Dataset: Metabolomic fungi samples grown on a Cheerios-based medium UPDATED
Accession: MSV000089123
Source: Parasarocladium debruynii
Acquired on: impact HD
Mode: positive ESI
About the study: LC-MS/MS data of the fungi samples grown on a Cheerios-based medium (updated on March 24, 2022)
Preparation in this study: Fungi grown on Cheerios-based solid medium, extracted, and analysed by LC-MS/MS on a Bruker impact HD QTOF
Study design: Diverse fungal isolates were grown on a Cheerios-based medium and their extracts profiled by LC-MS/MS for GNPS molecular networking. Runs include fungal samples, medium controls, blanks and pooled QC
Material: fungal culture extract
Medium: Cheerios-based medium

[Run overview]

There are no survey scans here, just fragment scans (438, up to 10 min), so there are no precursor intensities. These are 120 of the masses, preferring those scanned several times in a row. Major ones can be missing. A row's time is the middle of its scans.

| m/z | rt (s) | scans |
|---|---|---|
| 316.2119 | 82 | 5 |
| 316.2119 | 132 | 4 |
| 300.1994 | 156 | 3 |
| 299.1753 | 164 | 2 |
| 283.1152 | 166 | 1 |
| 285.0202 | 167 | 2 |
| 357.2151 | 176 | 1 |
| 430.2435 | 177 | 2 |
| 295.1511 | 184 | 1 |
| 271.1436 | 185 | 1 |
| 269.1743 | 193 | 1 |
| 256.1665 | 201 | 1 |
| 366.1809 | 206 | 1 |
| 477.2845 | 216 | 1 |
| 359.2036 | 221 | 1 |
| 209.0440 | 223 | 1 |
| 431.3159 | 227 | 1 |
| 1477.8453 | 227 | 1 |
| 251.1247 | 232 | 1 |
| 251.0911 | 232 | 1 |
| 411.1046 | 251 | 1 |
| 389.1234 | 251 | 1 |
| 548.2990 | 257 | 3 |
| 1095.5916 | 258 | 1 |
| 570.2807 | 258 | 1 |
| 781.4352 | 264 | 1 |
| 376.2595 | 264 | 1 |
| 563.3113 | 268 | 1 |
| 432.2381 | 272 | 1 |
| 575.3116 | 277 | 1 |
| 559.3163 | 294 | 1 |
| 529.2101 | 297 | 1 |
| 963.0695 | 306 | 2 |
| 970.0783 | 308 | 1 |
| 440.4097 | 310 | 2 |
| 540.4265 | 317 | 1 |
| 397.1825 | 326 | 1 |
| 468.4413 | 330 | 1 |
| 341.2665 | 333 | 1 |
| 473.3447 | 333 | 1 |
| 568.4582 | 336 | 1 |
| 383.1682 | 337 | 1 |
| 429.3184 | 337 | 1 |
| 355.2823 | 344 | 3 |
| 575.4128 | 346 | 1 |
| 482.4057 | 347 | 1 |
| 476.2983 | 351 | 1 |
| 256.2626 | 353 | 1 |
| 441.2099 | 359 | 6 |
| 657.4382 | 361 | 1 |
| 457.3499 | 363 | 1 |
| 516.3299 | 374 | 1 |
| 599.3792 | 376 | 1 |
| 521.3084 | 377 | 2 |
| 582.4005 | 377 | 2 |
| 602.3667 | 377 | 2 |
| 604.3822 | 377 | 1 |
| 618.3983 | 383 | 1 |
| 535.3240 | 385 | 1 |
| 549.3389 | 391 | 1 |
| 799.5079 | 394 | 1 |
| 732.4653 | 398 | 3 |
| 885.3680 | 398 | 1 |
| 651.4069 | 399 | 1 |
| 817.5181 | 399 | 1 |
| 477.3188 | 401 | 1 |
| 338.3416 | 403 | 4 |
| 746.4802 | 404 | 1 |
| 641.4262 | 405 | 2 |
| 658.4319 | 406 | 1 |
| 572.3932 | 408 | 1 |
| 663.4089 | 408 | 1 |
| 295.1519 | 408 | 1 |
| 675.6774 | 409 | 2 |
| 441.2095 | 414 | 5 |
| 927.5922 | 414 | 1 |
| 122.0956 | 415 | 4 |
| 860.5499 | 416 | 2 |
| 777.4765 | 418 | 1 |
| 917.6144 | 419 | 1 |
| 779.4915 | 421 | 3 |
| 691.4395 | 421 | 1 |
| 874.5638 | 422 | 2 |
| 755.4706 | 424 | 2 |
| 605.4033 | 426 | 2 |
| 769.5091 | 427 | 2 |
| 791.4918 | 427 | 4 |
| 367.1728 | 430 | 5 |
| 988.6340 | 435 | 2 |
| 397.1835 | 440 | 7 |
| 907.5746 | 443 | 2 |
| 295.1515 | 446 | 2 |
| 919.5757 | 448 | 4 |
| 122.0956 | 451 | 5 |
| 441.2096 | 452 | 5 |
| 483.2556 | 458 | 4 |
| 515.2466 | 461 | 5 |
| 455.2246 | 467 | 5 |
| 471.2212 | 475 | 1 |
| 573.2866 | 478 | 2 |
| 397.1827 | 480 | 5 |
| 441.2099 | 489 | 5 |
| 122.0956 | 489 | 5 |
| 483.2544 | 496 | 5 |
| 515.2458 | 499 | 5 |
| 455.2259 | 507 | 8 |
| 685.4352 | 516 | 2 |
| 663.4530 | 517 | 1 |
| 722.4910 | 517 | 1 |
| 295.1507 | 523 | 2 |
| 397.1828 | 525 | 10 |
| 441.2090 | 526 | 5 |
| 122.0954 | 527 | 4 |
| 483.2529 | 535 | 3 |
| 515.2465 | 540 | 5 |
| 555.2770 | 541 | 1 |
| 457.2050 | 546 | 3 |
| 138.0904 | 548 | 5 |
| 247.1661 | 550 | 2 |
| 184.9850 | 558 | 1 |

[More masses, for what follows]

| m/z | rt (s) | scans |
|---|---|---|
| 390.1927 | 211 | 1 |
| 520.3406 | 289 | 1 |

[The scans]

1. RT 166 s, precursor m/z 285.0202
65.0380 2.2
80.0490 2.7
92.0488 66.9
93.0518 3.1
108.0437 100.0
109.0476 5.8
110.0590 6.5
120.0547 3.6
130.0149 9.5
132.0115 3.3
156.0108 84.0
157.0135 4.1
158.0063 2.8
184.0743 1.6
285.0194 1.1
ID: Level 2: Sulfachloropyridazine | C10H9ClN4O2S | [M+H]+ | c1cc(N)ccc1S(=O)(=O)Nc1ccc(Cl)nn1. Class: Benzene and substituted derivatives.
Peak formulas, by exact mass: 65.0380 = C5H5+; 80.0490 = C5H6N+; 92.0488 = C6H6N+ (piece *c1ccc(N)cc1); 108.0437 = C6H6NO+; 110.0590 = C6H8NO+; 120.0547 = C6H6N3+; 156.0108 = C6H6NO2S+ (piece *S(=O)(=O)c1ccc(N)cc1); 285.0194 = precursor

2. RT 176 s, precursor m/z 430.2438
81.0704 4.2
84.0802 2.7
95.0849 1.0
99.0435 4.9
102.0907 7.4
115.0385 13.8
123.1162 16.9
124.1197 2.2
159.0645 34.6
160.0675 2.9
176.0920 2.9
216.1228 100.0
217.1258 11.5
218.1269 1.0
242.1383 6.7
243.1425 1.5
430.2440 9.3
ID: [M+H]+ of C21H35NO8, probably COC(=O)CCC(=O)OCCN1C(C)(C)CC(OC(=O)CCC(=O)OC)CC1(C)C.
Peak formulas, by exact mass: 81.0704 = C6H9+; 99.0435 = C5H7O2+; 102.0907 = C5H12NO+; 115.0385 = C5H7O3+ (piece *C(=O)CCC(=O)OC); 123.1162 = C9H15+; 159.0645 = C7H11O4+ (piece *CCOC(=O)CCC(=O)OC); 216.1228 = C10H18NO4+; 242.1383 = C12H20NO4+; 430.2440 = precursor
Structure candidates for C21H35NO8 [M+H]+, most likely first: COC(=O)CCC(=O)OCCN1C(C)(C)CC(OC(=O)CCC(=O)OC)CC1(C)C: 78%; other: 22%

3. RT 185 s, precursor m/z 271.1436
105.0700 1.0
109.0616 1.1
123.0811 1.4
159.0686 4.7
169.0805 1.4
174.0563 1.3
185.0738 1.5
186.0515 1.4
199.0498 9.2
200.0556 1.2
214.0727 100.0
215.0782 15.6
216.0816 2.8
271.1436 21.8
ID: [M+H]+ of Quinolactacin A (C16H18N2O2); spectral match. CCC(C)C1NC(=O)c2c1n(C)c1ccccc1c2=O.
Peak formulas, by exact mass: 199.0498 = C11H7N2O2+ (C5H12 lost); 214.0727 = C12H10N2O2+•; 271.1436 = precursor

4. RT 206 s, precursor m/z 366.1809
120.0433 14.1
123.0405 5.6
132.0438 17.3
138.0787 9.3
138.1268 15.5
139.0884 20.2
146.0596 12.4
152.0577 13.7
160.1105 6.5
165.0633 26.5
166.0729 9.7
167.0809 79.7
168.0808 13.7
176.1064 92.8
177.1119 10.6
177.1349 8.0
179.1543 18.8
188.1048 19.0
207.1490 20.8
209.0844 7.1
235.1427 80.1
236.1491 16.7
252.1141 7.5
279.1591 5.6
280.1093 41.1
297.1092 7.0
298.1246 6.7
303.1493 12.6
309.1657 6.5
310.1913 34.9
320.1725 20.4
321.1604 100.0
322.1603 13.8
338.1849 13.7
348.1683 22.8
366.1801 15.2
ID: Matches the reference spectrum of Brevianamide A. Formula C21H23N3O3, ion [M+H]+, structure CC1(C)C2CC34CCCN3C(=O)C2(CC12Nc1ccccc1C2=O)NC4=O. Class: Azaspirodecane derivatives.
Peak formulas, by exact mass: 120.0433 = C7H6NO+; 132.0438 = C8H6NO+; 138.1268 = C9H16N+; 146.0596 = C9H8NO+; 167.0809 = C8H11N2O2+; 176.1064 = C11H14NO+; 179.1543 = C11H19N2+; 207.1490 = C12H19N2O+; 235.1427 = C13H19N2O2+; 303.1493 = C20H19N2O+ (CH5NO2 lost); 310.1913 = C19H24N3O+ (C2O2 lost); 320.1725 = C20H22N3O+ (CH2O2 lost); 321.1604 = C20H21N2O2+ (CH3NO lost); 338.1849 = C20H24N3O2+ (CO lost); 348.1683 = C21H22N3O2+ (H2O lost); 366.1801 = precursor

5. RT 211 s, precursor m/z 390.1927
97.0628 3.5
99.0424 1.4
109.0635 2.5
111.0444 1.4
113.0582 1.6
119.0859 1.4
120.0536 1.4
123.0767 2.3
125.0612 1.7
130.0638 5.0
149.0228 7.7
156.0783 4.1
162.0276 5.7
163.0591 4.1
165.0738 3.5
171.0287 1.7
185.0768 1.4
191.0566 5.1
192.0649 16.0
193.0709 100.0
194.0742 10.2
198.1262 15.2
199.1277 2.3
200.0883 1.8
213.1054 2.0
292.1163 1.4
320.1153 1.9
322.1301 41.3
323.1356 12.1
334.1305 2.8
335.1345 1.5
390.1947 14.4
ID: [M+H]+, C22H23N5O2, C=CC(C)(C)C12CC3C(O)=NC(=Cc4cnc[nH]4)C(=O)N3C1Nc1ccccc12, Roquefortine C [level 2]. Belongs to Indoles and derivatives.
Peak formulas, by exact mass: 130.0638 = C9H8N+; 191.0566 = C8H7N4O2+; 192.0649 = C8H8N4O2+•; 193.0709 = C8H9N4O2+; 198.1262 = C14H16N+; 320.1153 = C17H14N5O2+ (piece *C12CC3C(O)=NC(=Cc4cnc[nH]4)C(=O)N3C1Nc1ccccc12); 322.1301 = C17H16N5O2+ (piece *C12CC3C(O)=NC(=Cc4cnc[nH]4)C(=O)N3C1Nc1ccccc12); 334.1305 = C18H16N5O2+ (C4H8 lost); 390.1947 = precursor

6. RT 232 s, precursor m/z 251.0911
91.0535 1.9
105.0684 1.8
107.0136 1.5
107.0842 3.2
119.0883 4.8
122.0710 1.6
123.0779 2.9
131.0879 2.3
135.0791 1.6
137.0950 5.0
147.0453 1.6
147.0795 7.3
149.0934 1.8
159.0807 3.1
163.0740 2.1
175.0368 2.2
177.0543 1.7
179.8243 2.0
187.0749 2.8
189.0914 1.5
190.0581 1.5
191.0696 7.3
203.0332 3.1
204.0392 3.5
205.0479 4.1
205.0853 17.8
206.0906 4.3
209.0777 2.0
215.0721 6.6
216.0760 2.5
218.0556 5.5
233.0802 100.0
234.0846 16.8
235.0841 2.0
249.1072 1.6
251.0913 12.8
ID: [M+H]+ of C13H14O5; best candidate, uncertain: Citrinin, CC1=C2C(=COC(C)C2C)C(=O)C(C(=O)O)=C1O. Class: Benzopyrans.
Peak formulas, by exact mass: 137.0950 = C9H13O+; 147.0795 = C10H11O+; 191.0696 = C11H11O3+ (C2H4O2 lost); 205.0479 = C11H9O4+ (C2H6O lost); 205.0853 = C12H13O3+ (CH2O2 lost); 233.0802 = C13H13O4+ (H2O lost); 251.0913 = precursor
Structure candidates for C13H14O5 [M+H]+, most likely first: Citrinin, CC1=C2C(=COC(C)C2C)C(=O)C(C(=O)O)=C1O: 50%; other: 50%

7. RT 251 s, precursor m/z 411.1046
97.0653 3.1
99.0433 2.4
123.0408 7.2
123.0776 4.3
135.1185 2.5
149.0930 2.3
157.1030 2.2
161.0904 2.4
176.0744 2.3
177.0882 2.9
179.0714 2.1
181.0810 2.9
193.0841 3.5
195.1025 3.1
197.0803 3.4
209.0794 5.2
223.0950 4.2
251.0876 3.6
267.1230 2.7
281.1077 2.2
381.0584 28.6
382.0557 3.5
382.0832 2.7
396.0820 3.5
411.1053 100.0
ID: [M+Na]+ of C20H20O8; best candidate, uncertain: 3-O-methylfunicone, CC=Cc1occ(C(=O)c2c(OC)cc(OC)cc2C(=O)OC)c(=O)c1OC.
Peak formulas, by exact mass: 97.0653 = C6H9O+; 99.0433 = C5H7O2+; 123.0776 = C6H12NaO+; 149.0930 = C8H14NaO+; 177.0882 = C9H14NaO2+; 223.0950 = C12H15O4+; 381.0584 = C18H14NaO8+ (C2H6 lost); 396.0820 = C19H17NaO8+•; 411.1053 = precursor
Structure candidates for C20H20O8 [M+Na]+, most likely first: 3-O-methylfunicone, CC=Cc1occ(C(=O)c2c(OC)cc(OC)cc2C(=O)OC)c(=O)c1OC: 62%; other: 38%

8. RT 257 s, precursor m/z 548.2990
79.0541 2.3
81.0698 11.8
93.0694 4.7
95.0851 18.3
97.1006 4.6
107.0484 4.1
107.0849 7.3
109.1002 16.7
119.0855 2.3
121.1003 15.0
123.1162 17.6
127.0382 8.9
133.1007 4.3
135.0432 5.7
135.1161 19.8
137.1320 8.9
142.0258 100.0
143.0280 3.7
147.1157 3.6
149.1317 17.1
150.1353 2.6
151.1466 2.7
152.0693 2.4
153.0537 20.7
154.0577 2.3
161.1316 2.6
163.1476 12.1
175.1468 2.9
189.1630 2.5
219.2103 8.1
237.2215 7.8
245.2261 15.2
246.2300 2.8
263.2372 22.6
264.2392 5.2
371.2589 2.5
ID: [M+H]+ of C26H46NO9P; best candidate, uncertain: AKML D, CC1CCCC=CCCCCCCCCC(O)C(O)C2OC2C(OP(=O)(O)OCCN)CC=CC(=O)O1.
Peak formulas, by exact mass: 81.0698 = C6H9+; 93.0694 = C7H9+; 95.0851 = C7H11+; 97.1006 = C7H13+; 107.0484 = C7H7O+; 107.0849 = C8H11+; 109.1002 = C8H13+; 121.1003 = C9H13+; 123.1162 = C9H15+; 127.0382 = C6H7O3+; 133.1007 = C10H13+; 135.0432 = C8H7O2+; 135.1161 = C10H15+; 137.1320 = C10H17+; 142.0258 = C2H9NO4P+; 149.1317 = C11H17+; 153.0537 = C8H9O3+; 163.1476 = C12H19+; 219.2103 = C16H27+; 237.2215 = C16H29O+; 245.2261 = C18H29+; 263.2372 = C18H31O+
Structure candidates for C26H46NO9P [M+H]+, most likely first: AKML D, CC1CCCC=CCCCCCCCCC(O)C(O)C2OC2C(OP(=O)(O)OCCN)CC=CC(=O)O1: 65%; other: 35%

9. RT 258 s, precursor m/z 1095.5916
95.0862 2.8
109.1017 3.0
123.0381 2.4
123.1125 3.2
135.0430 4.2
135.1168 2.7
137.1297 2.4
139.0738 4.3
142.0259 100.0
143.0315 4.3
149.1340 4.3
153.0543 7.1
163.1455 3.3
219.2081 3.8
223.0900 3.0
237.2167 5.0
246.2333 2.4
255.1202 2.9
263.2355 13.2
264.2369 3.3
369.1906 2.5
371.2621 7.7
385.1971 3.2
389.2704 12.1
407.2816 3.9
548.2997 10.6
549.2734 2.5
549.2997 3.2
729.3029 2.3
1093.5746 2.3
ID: Comes out with scan 8, and together they fit one molecule, C26H46NO9P, as [M+H]+ there and [2M+H]+ here. [2M+H]+ of C26H46NO9P; best candidate, uncertain: AKML D, CC1CCCC=CCCCCCCCCC(O)C(O)C2OC2C(OP(=O)(O)OCCN)CC=CC(=O)O1. This ion alone may not settle the call.
Peak formulas, by exact mass: 135.0430 = C8H7O2+; 139.0738 = C8H11O2+; 142.0259 = C2H9NO4P+; 153.0543 = C8H9O3+; 263.2355 = C18H31O+

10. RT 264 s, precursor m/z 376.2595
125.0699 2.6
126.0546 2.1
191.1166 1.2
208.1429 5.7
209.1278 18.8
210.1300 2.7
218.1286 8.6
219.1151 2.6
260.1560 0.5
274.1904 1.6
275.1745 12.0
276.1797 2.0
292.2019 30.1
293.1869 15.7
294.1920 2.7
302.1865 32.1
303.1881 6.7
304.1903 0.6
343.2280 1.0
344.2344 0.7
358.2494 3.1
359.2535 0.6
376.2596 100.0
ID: [M+H]+ of C21H33N3O3, probably CC(C)(C)C(=O)Nc1cc(NC(=O)C(C)(C)C)cc(NC(=O)C(C)(C)C)c1. Class: Benzene and substituted derivatives.
Peak formulas, by exact mass: 125.0699 = C6H9N2O+; 126.0546 = C6H8NO2+; 208.1429 = C11H18N3O+; 209.1278 = C11H17N2O2+; 218.1286 = C12H16N3O+; 274.1904 = C16H24N3O+; 275.1745 = C16H23N2O2+ (piece *c1cc(NC(=O)C(C)(C)C)cc(NC(=O)C(C)(C)C)c1); 292.2019 = C16H26N3O2+ (piece *Nc1cc(NC(=O)C(C)(C)C)cc(NC(=O)C(C)(C)C)c1); 302.1865 = C17H24N3O2+ (C4H10O lost); 358.2494 = C21H32N3O2+ (H2O lost); 376.2596 = precursor
Structure candidates for C21H33N3O3 [M+H]+, most likely first: CC(C)(C)C(=O)Nc1cc(NC(=O)C(C)(C)C)cc(NC(=O)C(C)(C)C)c1: 71%; other: 29%

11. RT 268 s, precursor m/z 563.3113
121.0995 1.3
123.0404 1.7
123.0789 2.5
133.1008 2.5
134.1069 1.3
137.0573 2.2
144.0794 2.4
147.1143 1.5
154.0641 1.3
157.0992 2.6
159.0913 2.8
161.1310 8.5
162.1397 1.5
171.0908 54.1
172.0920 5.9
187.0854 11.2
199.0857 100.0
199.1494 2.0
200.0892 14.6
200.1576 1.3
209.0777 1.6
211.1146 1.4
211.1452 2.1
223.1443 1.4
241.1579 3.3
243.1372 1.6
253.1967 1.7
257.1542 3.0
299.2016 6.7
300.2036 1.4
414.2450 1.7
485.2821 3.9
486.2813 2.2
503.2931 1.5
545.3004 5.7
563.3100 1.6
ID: Tentative: Teraspiridole A (C33H42N2O6, [M+H]+), CC(=O)OC1CC2C(C)(C)OC(=O)C=CC2(C)C2CCC3(C)OC4(CC3C12C)c1ccccc1N1C(=O)C(C)NC14, or a close isomer. Class: Naphthofurans.
Peak formulas, by exact mass: 133.1008 = C10H13+; 144.0794 = C10H10N+; 154.0641 = C11H8N+; 159.0913 = C10H11N2+; 161.1310 = C12H17+; 171.0908 = C11H11N2+; 187.0854 = C11H11N2O+; 199.0857 = C12H11N2O+; 241.1579 = C17H21O+; 257.1542 = C17H21O2+; 299.2016 = C20H27O2+; 486.2813 = C28H40NO6+ (C5H3N lost); 545.3004 = C33H41N2O5+ (H2O lost); 563.3100 = precursor

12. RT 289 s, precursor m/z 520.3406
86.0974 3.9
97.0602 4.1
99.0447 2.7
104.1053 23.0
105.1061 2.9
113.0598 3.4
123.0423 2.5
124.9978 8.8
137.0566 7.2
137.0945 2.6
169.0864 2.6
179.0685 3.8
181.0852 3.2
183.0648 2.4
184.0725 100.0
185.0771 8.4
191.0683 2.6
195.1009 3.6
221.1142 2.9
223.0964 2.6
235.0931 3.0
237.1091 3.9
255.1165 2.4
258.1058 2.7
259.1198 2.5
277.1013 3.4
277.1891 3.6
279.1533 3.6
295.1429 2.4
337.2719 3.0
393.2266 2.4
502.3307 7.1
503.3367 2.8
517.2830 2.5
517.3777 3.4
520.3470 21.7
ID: Fragments are those of a lysophosphatidylcholine. Mass fits LPC 18:2, C26H50NO7P, as [M+H]+.
Peak formulas, by exact mass: 184.0725 = C5H15NO4P+; 502.3307 = C26H49NO6P+ (H2O lost)

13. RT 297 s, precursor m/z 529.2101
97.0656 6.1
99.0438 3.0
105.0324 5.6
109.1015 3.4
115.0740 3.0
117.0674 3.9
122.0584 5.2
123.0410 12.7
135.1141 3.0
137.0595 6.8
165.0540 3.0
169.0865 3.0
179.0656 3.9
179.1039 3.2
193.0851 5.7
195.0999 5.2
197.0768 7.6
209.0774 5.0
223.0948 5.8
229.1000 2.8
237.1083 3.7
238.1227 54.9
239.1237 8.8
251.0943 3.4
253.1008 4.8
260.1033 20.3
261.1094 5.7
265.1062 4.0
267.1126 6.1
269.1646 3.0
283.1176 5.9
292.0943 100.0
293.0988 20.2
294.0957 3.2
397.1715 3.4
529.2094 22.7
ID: Asperphenamate, O=C(NC(COC(=O)C(Cc1ccccc1)NC(=O)c1ccccc1)Cc1ccccc1)c1ccccc1; C32H30N2O4, [M+Na]+. No standard was run. Class: Carboxylic acids and derivatives.
Peak formulas, by exact mass: 97.0656 = C6H9O+; 105.0324 = C7H5O+ benzoyl; 193.0851 = C11H13O3+; 238.1227 = C16H16NO+ (piece *CC(Cc1ccccc1)NC(=O)c1ccccc1); 253.1008 = C20H13+; 260.1033 = C16H15NNaO+; 529.2094 = precursor
Structure candidates for C32H30N2O4 [M+Na]+, most likely first: Asperphenamate, O=C(NC(COC(=O)C(Cc1ccccc1)NC(=O)c1ccccc1)Cc1ccccc1)c1ccccc1: 93%; other: 7%

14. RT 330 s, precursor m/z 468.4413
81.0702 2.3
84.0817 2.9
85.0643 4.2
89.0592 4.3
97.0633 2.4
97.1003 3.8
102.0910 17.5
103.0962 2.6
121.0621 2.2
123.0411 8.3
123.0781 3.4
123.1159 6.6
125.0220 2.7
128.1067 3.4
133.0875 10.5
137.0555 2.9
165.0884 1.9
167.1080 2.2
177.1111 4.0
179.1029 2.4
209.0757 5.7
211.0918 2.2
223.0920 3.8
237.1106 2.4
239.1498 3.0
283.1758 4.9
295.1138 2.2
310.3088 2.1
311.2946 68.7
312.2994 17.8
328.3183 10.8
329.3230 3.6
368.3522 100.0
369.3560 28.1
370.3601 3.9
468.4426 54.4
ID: [M+H]+ of C29H57NO3; a weak lead is CCCCCCCCCCCCCCCCCC(=O)OCCN1C(C)(C)CC(O)CC1(C)C or something close to it.
Peak formulas, by exact mass: 85.0643 = C5H9O+; 102.0910 = C5H12NO+; 123.1159 = C9H15+; 311.2946 = C20H39O2+; 328.3183 = C20H42NO2+; 368.3522 = C23H46NO2+; 468.4426 = precursor

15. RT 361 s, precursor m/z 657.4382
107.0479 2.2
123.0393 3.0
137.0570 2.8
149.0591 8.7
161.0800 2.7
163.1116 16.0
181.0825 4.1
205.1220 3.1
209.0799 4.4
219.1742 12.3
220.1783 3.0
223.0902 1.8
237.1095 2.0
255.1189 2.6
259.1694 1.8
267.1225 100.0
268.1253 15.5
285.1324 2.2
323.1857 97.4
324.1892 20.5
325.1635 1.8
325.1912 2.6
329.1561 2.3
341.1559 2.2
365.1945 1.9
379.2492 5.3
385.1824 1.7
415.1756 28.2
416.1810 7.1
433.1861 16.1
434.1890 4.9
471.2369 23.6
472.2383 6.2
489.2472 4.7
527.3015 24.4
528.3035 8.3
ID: [M+H]+ of C39H60O8; best candidate, uncertain: CC(C)(C)c1cc(CCC(=O)OCC(CO)(CO)COC(=O)CCc2cc(C(C)(C)C)c(O)c(C(C)(C)C)c2)cc(C(C)(C)C)c1O. Class: Benzene and substituted derivatives.
Peak formulas, by exact mass: 149.0591 = C9H9O2+; 163.1116 = C11H15O+; 219.1742 = C15H23O+; 267.1225 = C14H19O5+; 323.1857 = C18H27O5+; 379.2492 = C22H35O5+; 415.1756 = C23H27O7+; 433.1861 = C23H29O8+; 471.2369 = C27H35O7+; 489.2472 = C27H37O8+; 527.3015 = C31H43O7+
Structure candidates for C39H60O8 [M+H]+, most likely first: CC(C)(C)c1cc(CCC(=O)OCC(CO)(CO)COC(=O)CCc2cc(C(C)(C)C)c(O)c(C(C)(C)C)c2)cc(C(C)(C)C)c1O: 64%; CC(C)(C)c1cc(CCC(=O)OCC(C)(COC(=O)CCc2cc(C(C)(C)C)c(O)c(C(C)(C)C)c2)C(O)O)cc(C(C)(C)C)c1O: 7%; other: 29%

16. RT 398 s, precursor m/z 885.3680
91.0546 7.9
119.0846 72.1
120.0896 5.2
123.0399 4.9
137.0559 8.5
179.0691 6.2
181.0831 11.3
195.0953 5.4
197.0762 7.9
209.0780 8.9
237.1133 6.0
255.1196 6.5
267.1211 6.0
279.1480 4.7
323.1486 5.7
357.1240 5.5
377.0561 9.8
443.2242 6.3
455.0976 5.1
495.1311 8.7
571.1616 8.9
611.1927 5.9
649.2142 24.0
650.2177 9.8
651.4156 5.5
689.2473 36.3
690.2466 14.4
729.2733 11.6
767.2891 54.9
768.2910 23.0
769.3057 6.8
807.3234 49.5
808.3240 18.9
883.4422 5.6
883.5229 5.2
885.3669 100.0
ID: [M+H]+ of C53H58O8P2; best candidate, uncertain: CC(C)(c1ccccc1)c1ccc(OP2(=O)OCC3(CO2)COP(=O)(Oc2ccc(C(C)(C)c4ccccc4)cc2C(C)(C)c2ccccc2)OC3)c(C(C)(C)c2ccccc2)c1.
Peak formulas, by exact mass: 91.0546 = C7H7+; 119.0846 = C9H11+; 179.0691 = C10H11O3+; 267.1211 = C14H19O5+; 649.2142 = C42H34O5P+; 651.4156 = C47H55O2+; 729.2733 = C41H47O8P2+; 807.3234 = C47H53O8P2+ (C6H6 lost); 885.3669 = precursor
Structure candidates for C53H58O8P2 [M+H]+, most likely first: CC(C)(c1ccccc1)c1ccc(OP2(=O)OCC3(CO2)COP(=O)(Oc2ccc(C(C)(C)c4ccccc4)cc2C(C)(C)c2ccccc2)OC3)c(C(C)(C)c2ccccc2)c1: 52%; other: 48%

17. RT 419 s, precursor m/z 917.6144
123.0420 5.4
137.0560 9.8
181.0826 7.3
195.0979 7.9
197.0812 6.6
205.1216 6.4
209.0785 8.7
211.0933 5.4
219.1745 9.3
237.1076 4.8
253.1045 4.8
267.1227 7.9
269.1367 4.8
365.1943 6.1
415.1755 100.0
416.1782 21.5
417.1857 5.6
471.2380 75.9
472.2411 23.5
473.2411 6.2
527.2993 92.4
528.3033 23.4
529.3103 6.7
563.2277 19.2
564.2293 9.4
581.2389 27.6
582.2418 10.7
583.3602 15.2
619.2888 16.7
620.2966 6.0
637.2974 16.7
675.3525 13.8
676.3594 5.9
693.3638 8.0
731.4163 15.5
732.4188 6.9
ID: [M+H]+ of C56H84O10; best candidate, uncertain: CC(C)(C)c1cc(CCC(=O)OCC(CO)(COC(=O)CCc2cc(C(C)(C)C)c(O)c(C(C)(C)C)c2)COC(=O)CCc2cc(C(C)(C)C)c(O)c(C(C)(C)C)c2)cc(C(C)(C)C)c1O. This scan alone may not settle the call.
Peak formulas, by exact mass: 205.1216 = C13H17O2+; 219.1745 = C15H23O+; 253.1045 = C13H17O5+; 267.1227 = C14H19O5+; 269.1367 = C14H21O5+; 365.1943 = C20H29O6+; 415.1755 = C23H27O7+; 417.1857 = C30H25O2+; 471.2380 = C27H35O7+; 527.2993 = C31H43O7+; 529.3103 = C31H45O7+; 563.2277 = C32H35O9+; 581.2389 = C32H37O10+; 583.3602 = C35H51O7+; 619.2888 = C36H43O9+; 637.2974 = C36H45O10+; 675.3525 = C40H51O9+; 693.3638 = C40H53O10+; 731.4163 = C44H59O9+
Structure candidates for C56H84O10 [M+H]+, most likely first: CC(C)(C)c1cc(CCC(=O)OCC(CO)(COC(=O)CCc2cc(C(C)(C)C)c(O)c(C(C)(C)C)c2)COC(=O)CCc2cc(C(C)(C)C)c(O)c(C(C)(C)C)c2)cc(C(C)(C)C)c1O: 68%; other: 32%

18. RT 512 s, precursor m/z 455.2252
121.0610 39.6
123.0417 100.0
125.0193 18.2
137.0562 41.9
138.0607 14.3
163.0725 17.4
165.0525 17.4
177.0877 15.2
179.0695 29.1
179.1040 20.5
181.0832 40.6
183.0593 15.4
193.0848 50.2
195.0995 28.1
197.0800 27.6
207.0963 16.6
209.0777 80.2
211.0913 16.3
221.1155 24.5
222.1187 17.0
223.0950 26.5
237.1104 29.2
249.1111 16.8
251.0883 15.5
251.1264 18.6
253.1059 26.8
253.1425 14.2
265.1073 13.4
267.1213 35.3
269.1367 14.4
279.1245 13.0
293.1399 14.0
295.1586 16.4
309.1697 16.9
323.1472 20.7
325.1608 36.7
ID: Likely formula C21H36O9 ([M+Na]+, ion C21H36NaO9+). This scan alone may not settle the call.
Peak formulas, by exact mass: 121.0610 = C6H10NaO+; 125.0193 = C4H6NaO3+; 163.0725 = C8H12NaO2+; 165.0525 = C7H10NaO3+; 177.0877 = C9H14NaO2+; 179.0695 = C10H11O3+; 179.1040 = C9H16NaO2+; 193.0848 = C11H13O3+; 249.1111 = C14H17O4+; 251.0883 = C11H16NaO5+; 253.1059 = C13H17O5+; 253.1425 = C14H21O4+; 309.1697 = C17H25O5+; 323.1472 = C15H24NaO6+; 325.1608 = C15H26NaO6+

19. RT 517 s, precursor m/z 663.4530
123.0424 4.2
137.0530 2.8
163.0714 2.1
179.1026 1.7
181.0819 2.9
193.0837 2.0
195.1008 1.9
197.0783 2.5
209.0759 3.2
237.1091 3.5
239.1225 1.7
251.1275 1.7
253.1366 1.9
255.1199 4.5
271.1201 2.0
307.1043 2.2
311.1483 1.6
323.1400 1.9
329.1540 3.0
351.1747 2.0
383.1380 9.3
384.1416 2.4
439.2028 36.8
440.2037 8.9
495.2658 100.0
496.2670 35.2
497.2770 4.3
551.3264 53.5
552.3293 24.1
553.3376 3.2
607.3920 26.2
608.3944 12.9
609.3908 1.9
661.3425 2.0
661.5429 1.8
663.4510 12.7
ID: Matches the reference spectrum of Tris(2,4-di-tert-butylphenyl)phosphate. Formula C42H63O4P, ion [M+H]+, structure CC(C)(C)c1ccc(OP(=O)(Oc2ccc(C(C)(C)C)cc2C(C)(C)C)Oc2ccc(C(C)(C)C)cc2C(C)(C)C)c(C(C)(C)C)c1. Class: Organic acids and derivatives / Organic phosphoric acids and derivatives.
Peak formulas, by exact mass: 383.1380 = C22H24O4P+; 439.2028 = C26H32O4P+; 495.2658 = C30H40O4P+; 497.2770 = C30H42O4P+; 551.3264 = C34H48O4P+; 607.3920 = C38H56O4P+ (C4H8 lost); 663.4510 = precursor

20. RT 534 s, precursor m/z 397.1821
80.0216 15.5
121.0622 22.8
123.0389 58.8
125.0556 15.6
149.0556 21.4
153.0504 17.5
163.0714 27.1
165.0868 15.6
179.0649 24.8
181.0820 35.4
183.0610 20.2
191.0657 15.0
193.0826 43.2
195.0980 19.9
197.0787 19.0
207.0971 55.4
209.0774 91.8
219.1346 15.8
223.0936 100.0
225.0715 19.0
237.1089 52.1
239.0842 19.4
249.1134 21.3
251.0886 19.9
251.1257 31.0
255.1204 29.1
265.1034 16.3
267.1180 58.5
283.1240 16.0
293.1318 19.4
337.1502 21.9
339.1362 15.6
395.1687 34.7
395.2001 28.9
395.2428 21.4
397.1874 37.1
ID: Likely formula C18H30O8 ([M+Na]+, ion C18H30NaO8+). This scan alone may not settle the call.
Peak formulas, by exact mass: 121.0622 = C6H10NaO+; 125.0556 = C5H10NaO2+; 149.0556 = C7H10NaO2+; 153.0504 = C6H10NaO3+; 163.0714 = C8H12NaO2+; 165.0868 = C8H14NaO2+; 183.0610 = C7H12NaO4+; 193.0826 = C9H14NaO3+; 207.0971 = C10H16NaO3+; 219.1346 = C12H20NaO2+; 223.0936 = C10H16NaO4+; 225.0715 = C9H14NaO5+; 251.0886 = C11H16NaO5+; 265.1034 = C12H18NaO5+; 267.1180 = C12H20NaO5+

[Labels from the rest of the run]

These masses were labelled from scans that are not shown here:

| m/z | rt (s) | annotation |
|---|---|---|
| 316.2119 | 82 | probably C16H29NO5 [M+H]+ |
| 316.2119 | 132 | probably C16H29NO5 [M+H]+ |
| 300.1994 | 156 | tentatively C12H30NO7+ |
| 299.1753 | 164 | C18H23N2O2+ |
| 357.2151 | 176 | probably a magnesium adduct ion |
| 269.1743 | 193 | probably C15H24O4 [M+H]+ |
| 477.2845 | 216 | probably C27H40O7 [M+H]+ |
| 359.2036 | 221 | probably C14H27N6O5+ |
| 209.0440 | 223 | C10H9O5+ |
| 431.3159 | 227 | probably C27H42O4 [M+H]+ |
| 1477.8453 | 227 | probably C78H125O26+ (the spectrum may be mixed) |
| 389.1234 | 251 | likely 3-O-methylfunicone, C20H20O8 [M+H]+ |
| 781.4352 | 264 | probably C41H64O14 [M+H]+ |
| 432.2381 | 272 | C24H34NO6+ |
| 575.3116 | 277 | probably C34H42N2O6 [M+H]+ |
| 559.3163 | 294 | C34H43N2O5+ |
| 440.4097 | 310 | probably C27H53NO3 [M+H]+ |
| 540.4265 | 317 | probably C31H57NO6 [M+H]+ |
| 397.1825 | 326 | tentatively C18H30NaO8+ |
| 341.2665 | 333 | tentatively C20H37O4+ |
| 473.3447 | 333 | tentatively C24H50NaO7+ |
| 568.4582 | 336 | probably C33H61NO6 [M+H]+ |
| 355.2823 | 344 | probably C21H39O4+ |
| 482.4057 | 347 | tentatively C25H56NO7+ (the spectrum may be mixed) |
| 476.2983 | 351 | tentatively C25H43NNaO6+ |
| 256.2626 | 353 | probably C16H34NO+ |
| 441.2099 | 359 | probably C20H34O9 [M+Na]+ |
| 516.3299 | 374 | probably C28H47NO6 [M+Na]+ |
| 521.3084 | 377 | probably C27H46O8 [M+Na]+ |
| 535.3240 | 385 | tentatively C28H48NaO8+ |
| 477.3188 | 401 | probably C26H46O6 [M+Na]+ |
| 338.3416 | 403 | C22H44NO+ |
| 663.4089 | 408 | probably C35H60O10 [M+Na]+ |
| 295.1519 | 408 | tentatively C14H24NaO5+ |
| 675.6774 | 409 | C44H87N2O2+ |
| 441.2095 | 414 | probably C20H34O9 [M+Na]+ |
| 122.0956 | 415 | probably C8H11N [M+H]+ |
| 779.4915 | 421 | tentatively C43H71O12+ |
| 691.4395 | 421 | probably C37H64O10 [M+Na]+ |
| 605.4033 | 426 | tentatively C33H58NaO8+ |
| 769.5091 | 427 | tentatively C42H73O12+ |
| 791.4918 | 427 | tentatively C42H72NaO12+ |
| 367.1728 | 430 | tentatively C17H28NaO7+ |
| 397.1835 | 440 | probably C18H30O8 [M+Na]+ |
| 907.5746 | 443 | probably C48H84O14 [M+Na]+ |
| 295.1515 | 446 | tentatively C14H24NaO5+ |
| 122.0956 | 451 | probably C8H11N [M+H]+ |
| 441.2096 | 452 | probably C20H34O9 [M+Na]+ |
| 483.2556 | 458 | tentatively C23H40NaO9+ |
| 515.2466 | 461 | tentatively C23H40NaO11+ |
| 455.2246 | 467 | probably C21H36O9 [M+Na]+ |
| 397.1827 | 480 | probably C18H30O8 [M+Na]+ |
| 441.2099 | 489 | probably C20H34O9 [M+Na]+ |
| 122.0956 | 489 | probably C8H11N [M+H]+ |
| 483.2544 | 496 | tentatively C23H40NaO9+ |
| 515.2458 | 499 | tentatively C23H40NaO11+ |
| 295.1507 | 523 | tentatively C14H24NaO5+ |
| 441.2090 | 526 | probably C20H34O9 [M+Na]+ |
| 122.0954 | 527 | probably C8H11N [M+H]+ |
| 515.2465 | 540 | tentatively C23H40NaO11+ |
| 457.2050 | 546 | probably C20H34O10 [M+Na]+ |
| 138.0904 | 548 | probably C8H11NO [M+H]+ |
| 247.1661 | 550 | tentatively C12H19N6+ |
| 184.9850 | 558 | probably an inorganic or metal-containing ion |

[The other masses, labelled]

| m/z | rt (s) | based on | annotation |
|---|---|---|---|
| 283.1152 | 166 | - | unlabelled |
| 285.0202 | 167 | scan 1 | putatively Sulfachloropyridazine, C10H9ClN4O2S [M+H]+, often an added standard |
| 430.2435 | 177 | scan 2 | likely COC(=O)CCC(=O)OCCN1C(C)(C)CC(OC(=O)CCC(=O)OC)CC1(C)C, C21H35NO8 [M+H]+, usually a lab contaminant |
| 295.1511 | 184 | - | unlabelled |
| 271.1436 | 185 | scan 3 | putatively Quinolactacin A, C16H18N2O2 [M+H]+ |
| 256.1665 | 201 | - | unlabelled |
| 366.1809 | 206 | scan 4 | putatively Brevianamide A, C21H23N3O3 [M+H]+ |
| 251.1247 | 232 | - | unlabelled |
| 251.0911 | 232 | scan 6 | tentatively Citrinin, C13H14O5 [M+H]+ |
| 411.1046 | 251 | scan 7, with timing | probably [M+Na]+ of the molecule that gives 389.1234 (likely 3-O-methylfunicone) |
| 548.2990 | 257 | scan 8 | tentatively AKML D, C26H46NO9P [M+H]+ |
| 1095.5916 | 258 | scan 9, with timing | probably [2M+H]+ of the molecule that gives 548.2990 (tentatively AKML D) |
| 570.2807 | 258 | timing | probably [M+Na]+ of the molecule that gives 548.2990 (tentatively AKML D) |
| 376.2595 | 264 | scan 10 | likely CC(C)(C)C(=O)Nc1cc(NC(=O)C(C)(C)C)cc(NC(=O)C(C)(C)C)c1, C21H33N3O3 [M+H]+, usually a lab contaminant |
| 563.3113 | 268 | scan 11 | tentatively Teraspiridole A or an isomer, C33H42N2O6 [M+H]+ |
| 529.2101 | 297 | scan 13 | Asperphenamate, C32H30N2O4 [M+Na]+ |
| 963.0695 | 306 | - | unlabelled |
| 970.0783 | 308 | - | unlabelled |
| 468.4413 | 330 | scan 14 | tentatively CCCCCCCCCCCCCCCCCC(=O)OCCN1C(C)(C)CC(O)CC1(C)C or an isomer, C29H57NO3 [M+H]+, usually a lab contaminant |
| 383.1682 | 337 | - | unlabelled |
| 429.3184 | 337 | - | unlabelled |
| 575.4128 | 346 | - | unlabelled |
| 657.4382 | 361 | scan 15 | tentatively CC(C)(C)c1cc(CCC(=O)OCC(CO)(CO)COC(=O)CCc2cc(C(C)(C)C)c(O)c(C(C)(C)C)c2)cc(C(C)(C)C)c1O, C39H60O8 [M+H]+, usually a lab contaminant |
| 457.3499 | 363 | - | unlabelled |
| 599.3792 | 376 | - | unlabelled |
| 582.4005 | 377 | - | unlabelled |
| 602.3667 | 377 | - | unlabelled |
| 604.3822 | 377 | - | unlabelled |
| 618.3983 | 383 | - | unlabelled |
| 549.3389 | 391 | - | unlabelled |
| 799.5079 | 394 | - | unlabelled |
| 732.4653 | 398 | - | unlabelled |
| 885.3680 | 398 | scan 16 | tentatively CC(C)(c1ccccc1)c1ccc(OP2(=O)OCC3(CO2)COP(=O)(Oc2ccc(C(C)(C)c4ccccc4)cc2C(C)(C)c2ccccc2)OC3)c(C(C)(C)c2ccccc2)c1, C53H58O8P2 [M+H]+, usually a lab contaminant |
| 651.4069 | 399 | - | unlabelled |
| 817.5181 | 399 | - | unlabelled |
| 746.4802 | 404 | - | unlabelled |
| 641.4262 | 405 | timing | probably [M+H]+ of the molecule that gives 663.4089 (C35H60O10) |
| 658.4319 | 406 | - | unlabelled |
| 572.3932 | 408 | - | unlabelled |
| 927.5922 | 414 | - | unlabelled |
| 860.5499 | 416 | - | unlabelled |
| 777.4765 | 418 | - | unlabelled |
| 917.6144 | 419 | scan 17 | tentatively CC(C)(C)c1cc(CCC(=O)OCC(CO)(COC(=O)CCc2cc(C(C)(C)C)c(O)c(C(C)(C)C)c2)COC(=O)CCc2cc(C(C)(C)C)c(O)c(C(C)(C)C)c2)cc(C(C)(C)C)c1O, C56H84O10 [M+H]+, usually a lab contaminant |
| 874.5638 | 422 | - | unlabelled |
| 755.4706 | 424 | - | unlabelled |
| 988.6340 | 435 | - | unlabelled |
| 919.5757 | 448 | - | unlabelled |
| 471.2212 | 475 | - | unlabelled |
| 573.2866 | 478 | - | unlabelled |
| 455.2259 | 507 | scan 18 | probably C21H36O9 [M+Na]+ |
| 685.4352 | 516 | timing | probably [M+Na]+ of the molecule that gives 663.4530 (putatively Tris(2,4-di-tert-butylphenyl)phosphate), usually a lab contaminant |
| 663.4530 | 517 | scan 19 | putatively Tris(2,4-di-tert-butylphenyl)phosphate, C42H63O4P [M+H]+, usually a lab contaminant |
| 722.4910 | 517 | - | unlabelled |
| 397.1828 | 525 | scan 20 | probably C18H30O8 [M+Na]+ |
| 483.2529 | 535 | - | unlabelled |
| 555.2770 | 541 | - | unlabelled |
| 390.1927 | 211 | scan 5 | putatively Roquefortine C, C22H23N5O2 [M+H]+ |
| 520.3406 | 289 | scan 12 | LPC 18:2, C26H50NO7P [M+H]+ |

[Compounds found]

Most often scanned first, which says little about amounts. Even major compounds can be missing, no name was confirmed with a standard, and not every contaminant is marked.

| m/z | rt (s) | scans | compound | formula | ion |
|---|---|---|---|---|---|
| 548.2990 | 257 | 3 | tentatively AKML D | C26H46NO9P | [M+H]+ |
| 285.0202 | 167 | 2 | putatively Sulfachloropyridazine, often an added standard | C10H9ClN4O2S | [M+H]+ |
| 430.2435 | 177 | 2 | likely COC(=O)CCC(=O)OCCN1C(C)(C)CC(OC(=O)CCC(=O)OC)CC1(C)C, usually a lab contaminant | C21H35NO8 | [M+H]+ |
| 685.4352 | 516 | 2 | putatively Tris(2,4-di-tert-butylphenyl)phosphate, usually a lab contaminant | C42H63O4P | probably [M+Na]+ |
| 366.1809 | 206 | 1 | putatively Brevianamide A | C21H23N3O3 | [M+H]+ |
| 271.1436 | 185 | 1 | putatively Quinolactacin A | C16H18N2O2 | [M+H]+ |
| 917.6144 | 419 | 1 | tentatively CC(C)(C)c1cc(CCC(=O)OCC(CO)(COC(=O)CCc2cc(C(C)(C)C)c(O)c(C(C)(C)C)c2)COC(=O)CCc2cc(C(C)(C)C)c(O)c(C(C)(C)C)c2)cc(C(C)(C)C)c1O, usually a lab contaminant | C56H84O10 | [M+H]+ |
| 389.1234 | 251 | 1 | likely 3-O-methylfunicone | C20H20O8 | [M+H]+ |
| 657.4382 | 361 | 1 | tentatively CC(C)(C)c1cc(CCC(=O)OCC(CO)(CO)COC(=O)CCc2cc(C(C)(C)C)c(O)c(C(C)(C)C)c2)cc(C(C)(C)C)c1O, usually a lab contaminant | C39H60O8 | [M+H]+ |
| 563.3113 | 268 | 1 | tentatively Teraspiridole A or an isomer | C33H42N2O6 | [M+H]+ |
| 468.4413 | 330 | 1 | tentatively CCCCCCCCCCCCCCCCCC(=O)OCCN1C(C)(C)CC(O)CC1(C)C or an isomer, usually a lab contaminant | C29H57NO3 | [M+H]+ |
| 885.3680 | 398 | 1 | tentatively CC(C)(c1ccccc1)c1ccc(OP2(=O)OCC3(CO2)COP(=O)(Oc2ccc(C(C)(C)c4ccccc4)cc2C(C)(C)c2ccccc2)OC3)c(C(C)(C)c2ccccc2)c1, usually a lab contaminant | C53H58O8P2 | [M+H]+ |
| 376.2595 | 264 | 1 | likely CC(C)(C)C(=O)Nc1cc(NC(=O)C(C)(C)C)cc(NC(=O)C(C)(C)C)c1, usually a lab contaminant | C21H33N3O3 | [M+H]+ |
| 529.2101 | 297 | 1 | Asperphenamate | C32H30N2O4 | [M+Na]+ |
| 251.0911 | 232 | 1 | tentatively Citrinin | C13H14O5 | [M+H]+ |
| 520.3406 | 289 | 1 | LPC 18:2 | C26H50NO7P | [M+H]+ |
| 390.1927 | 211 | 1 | putatively Roquefortine C | C22H23N5O2 | [M+H]+ |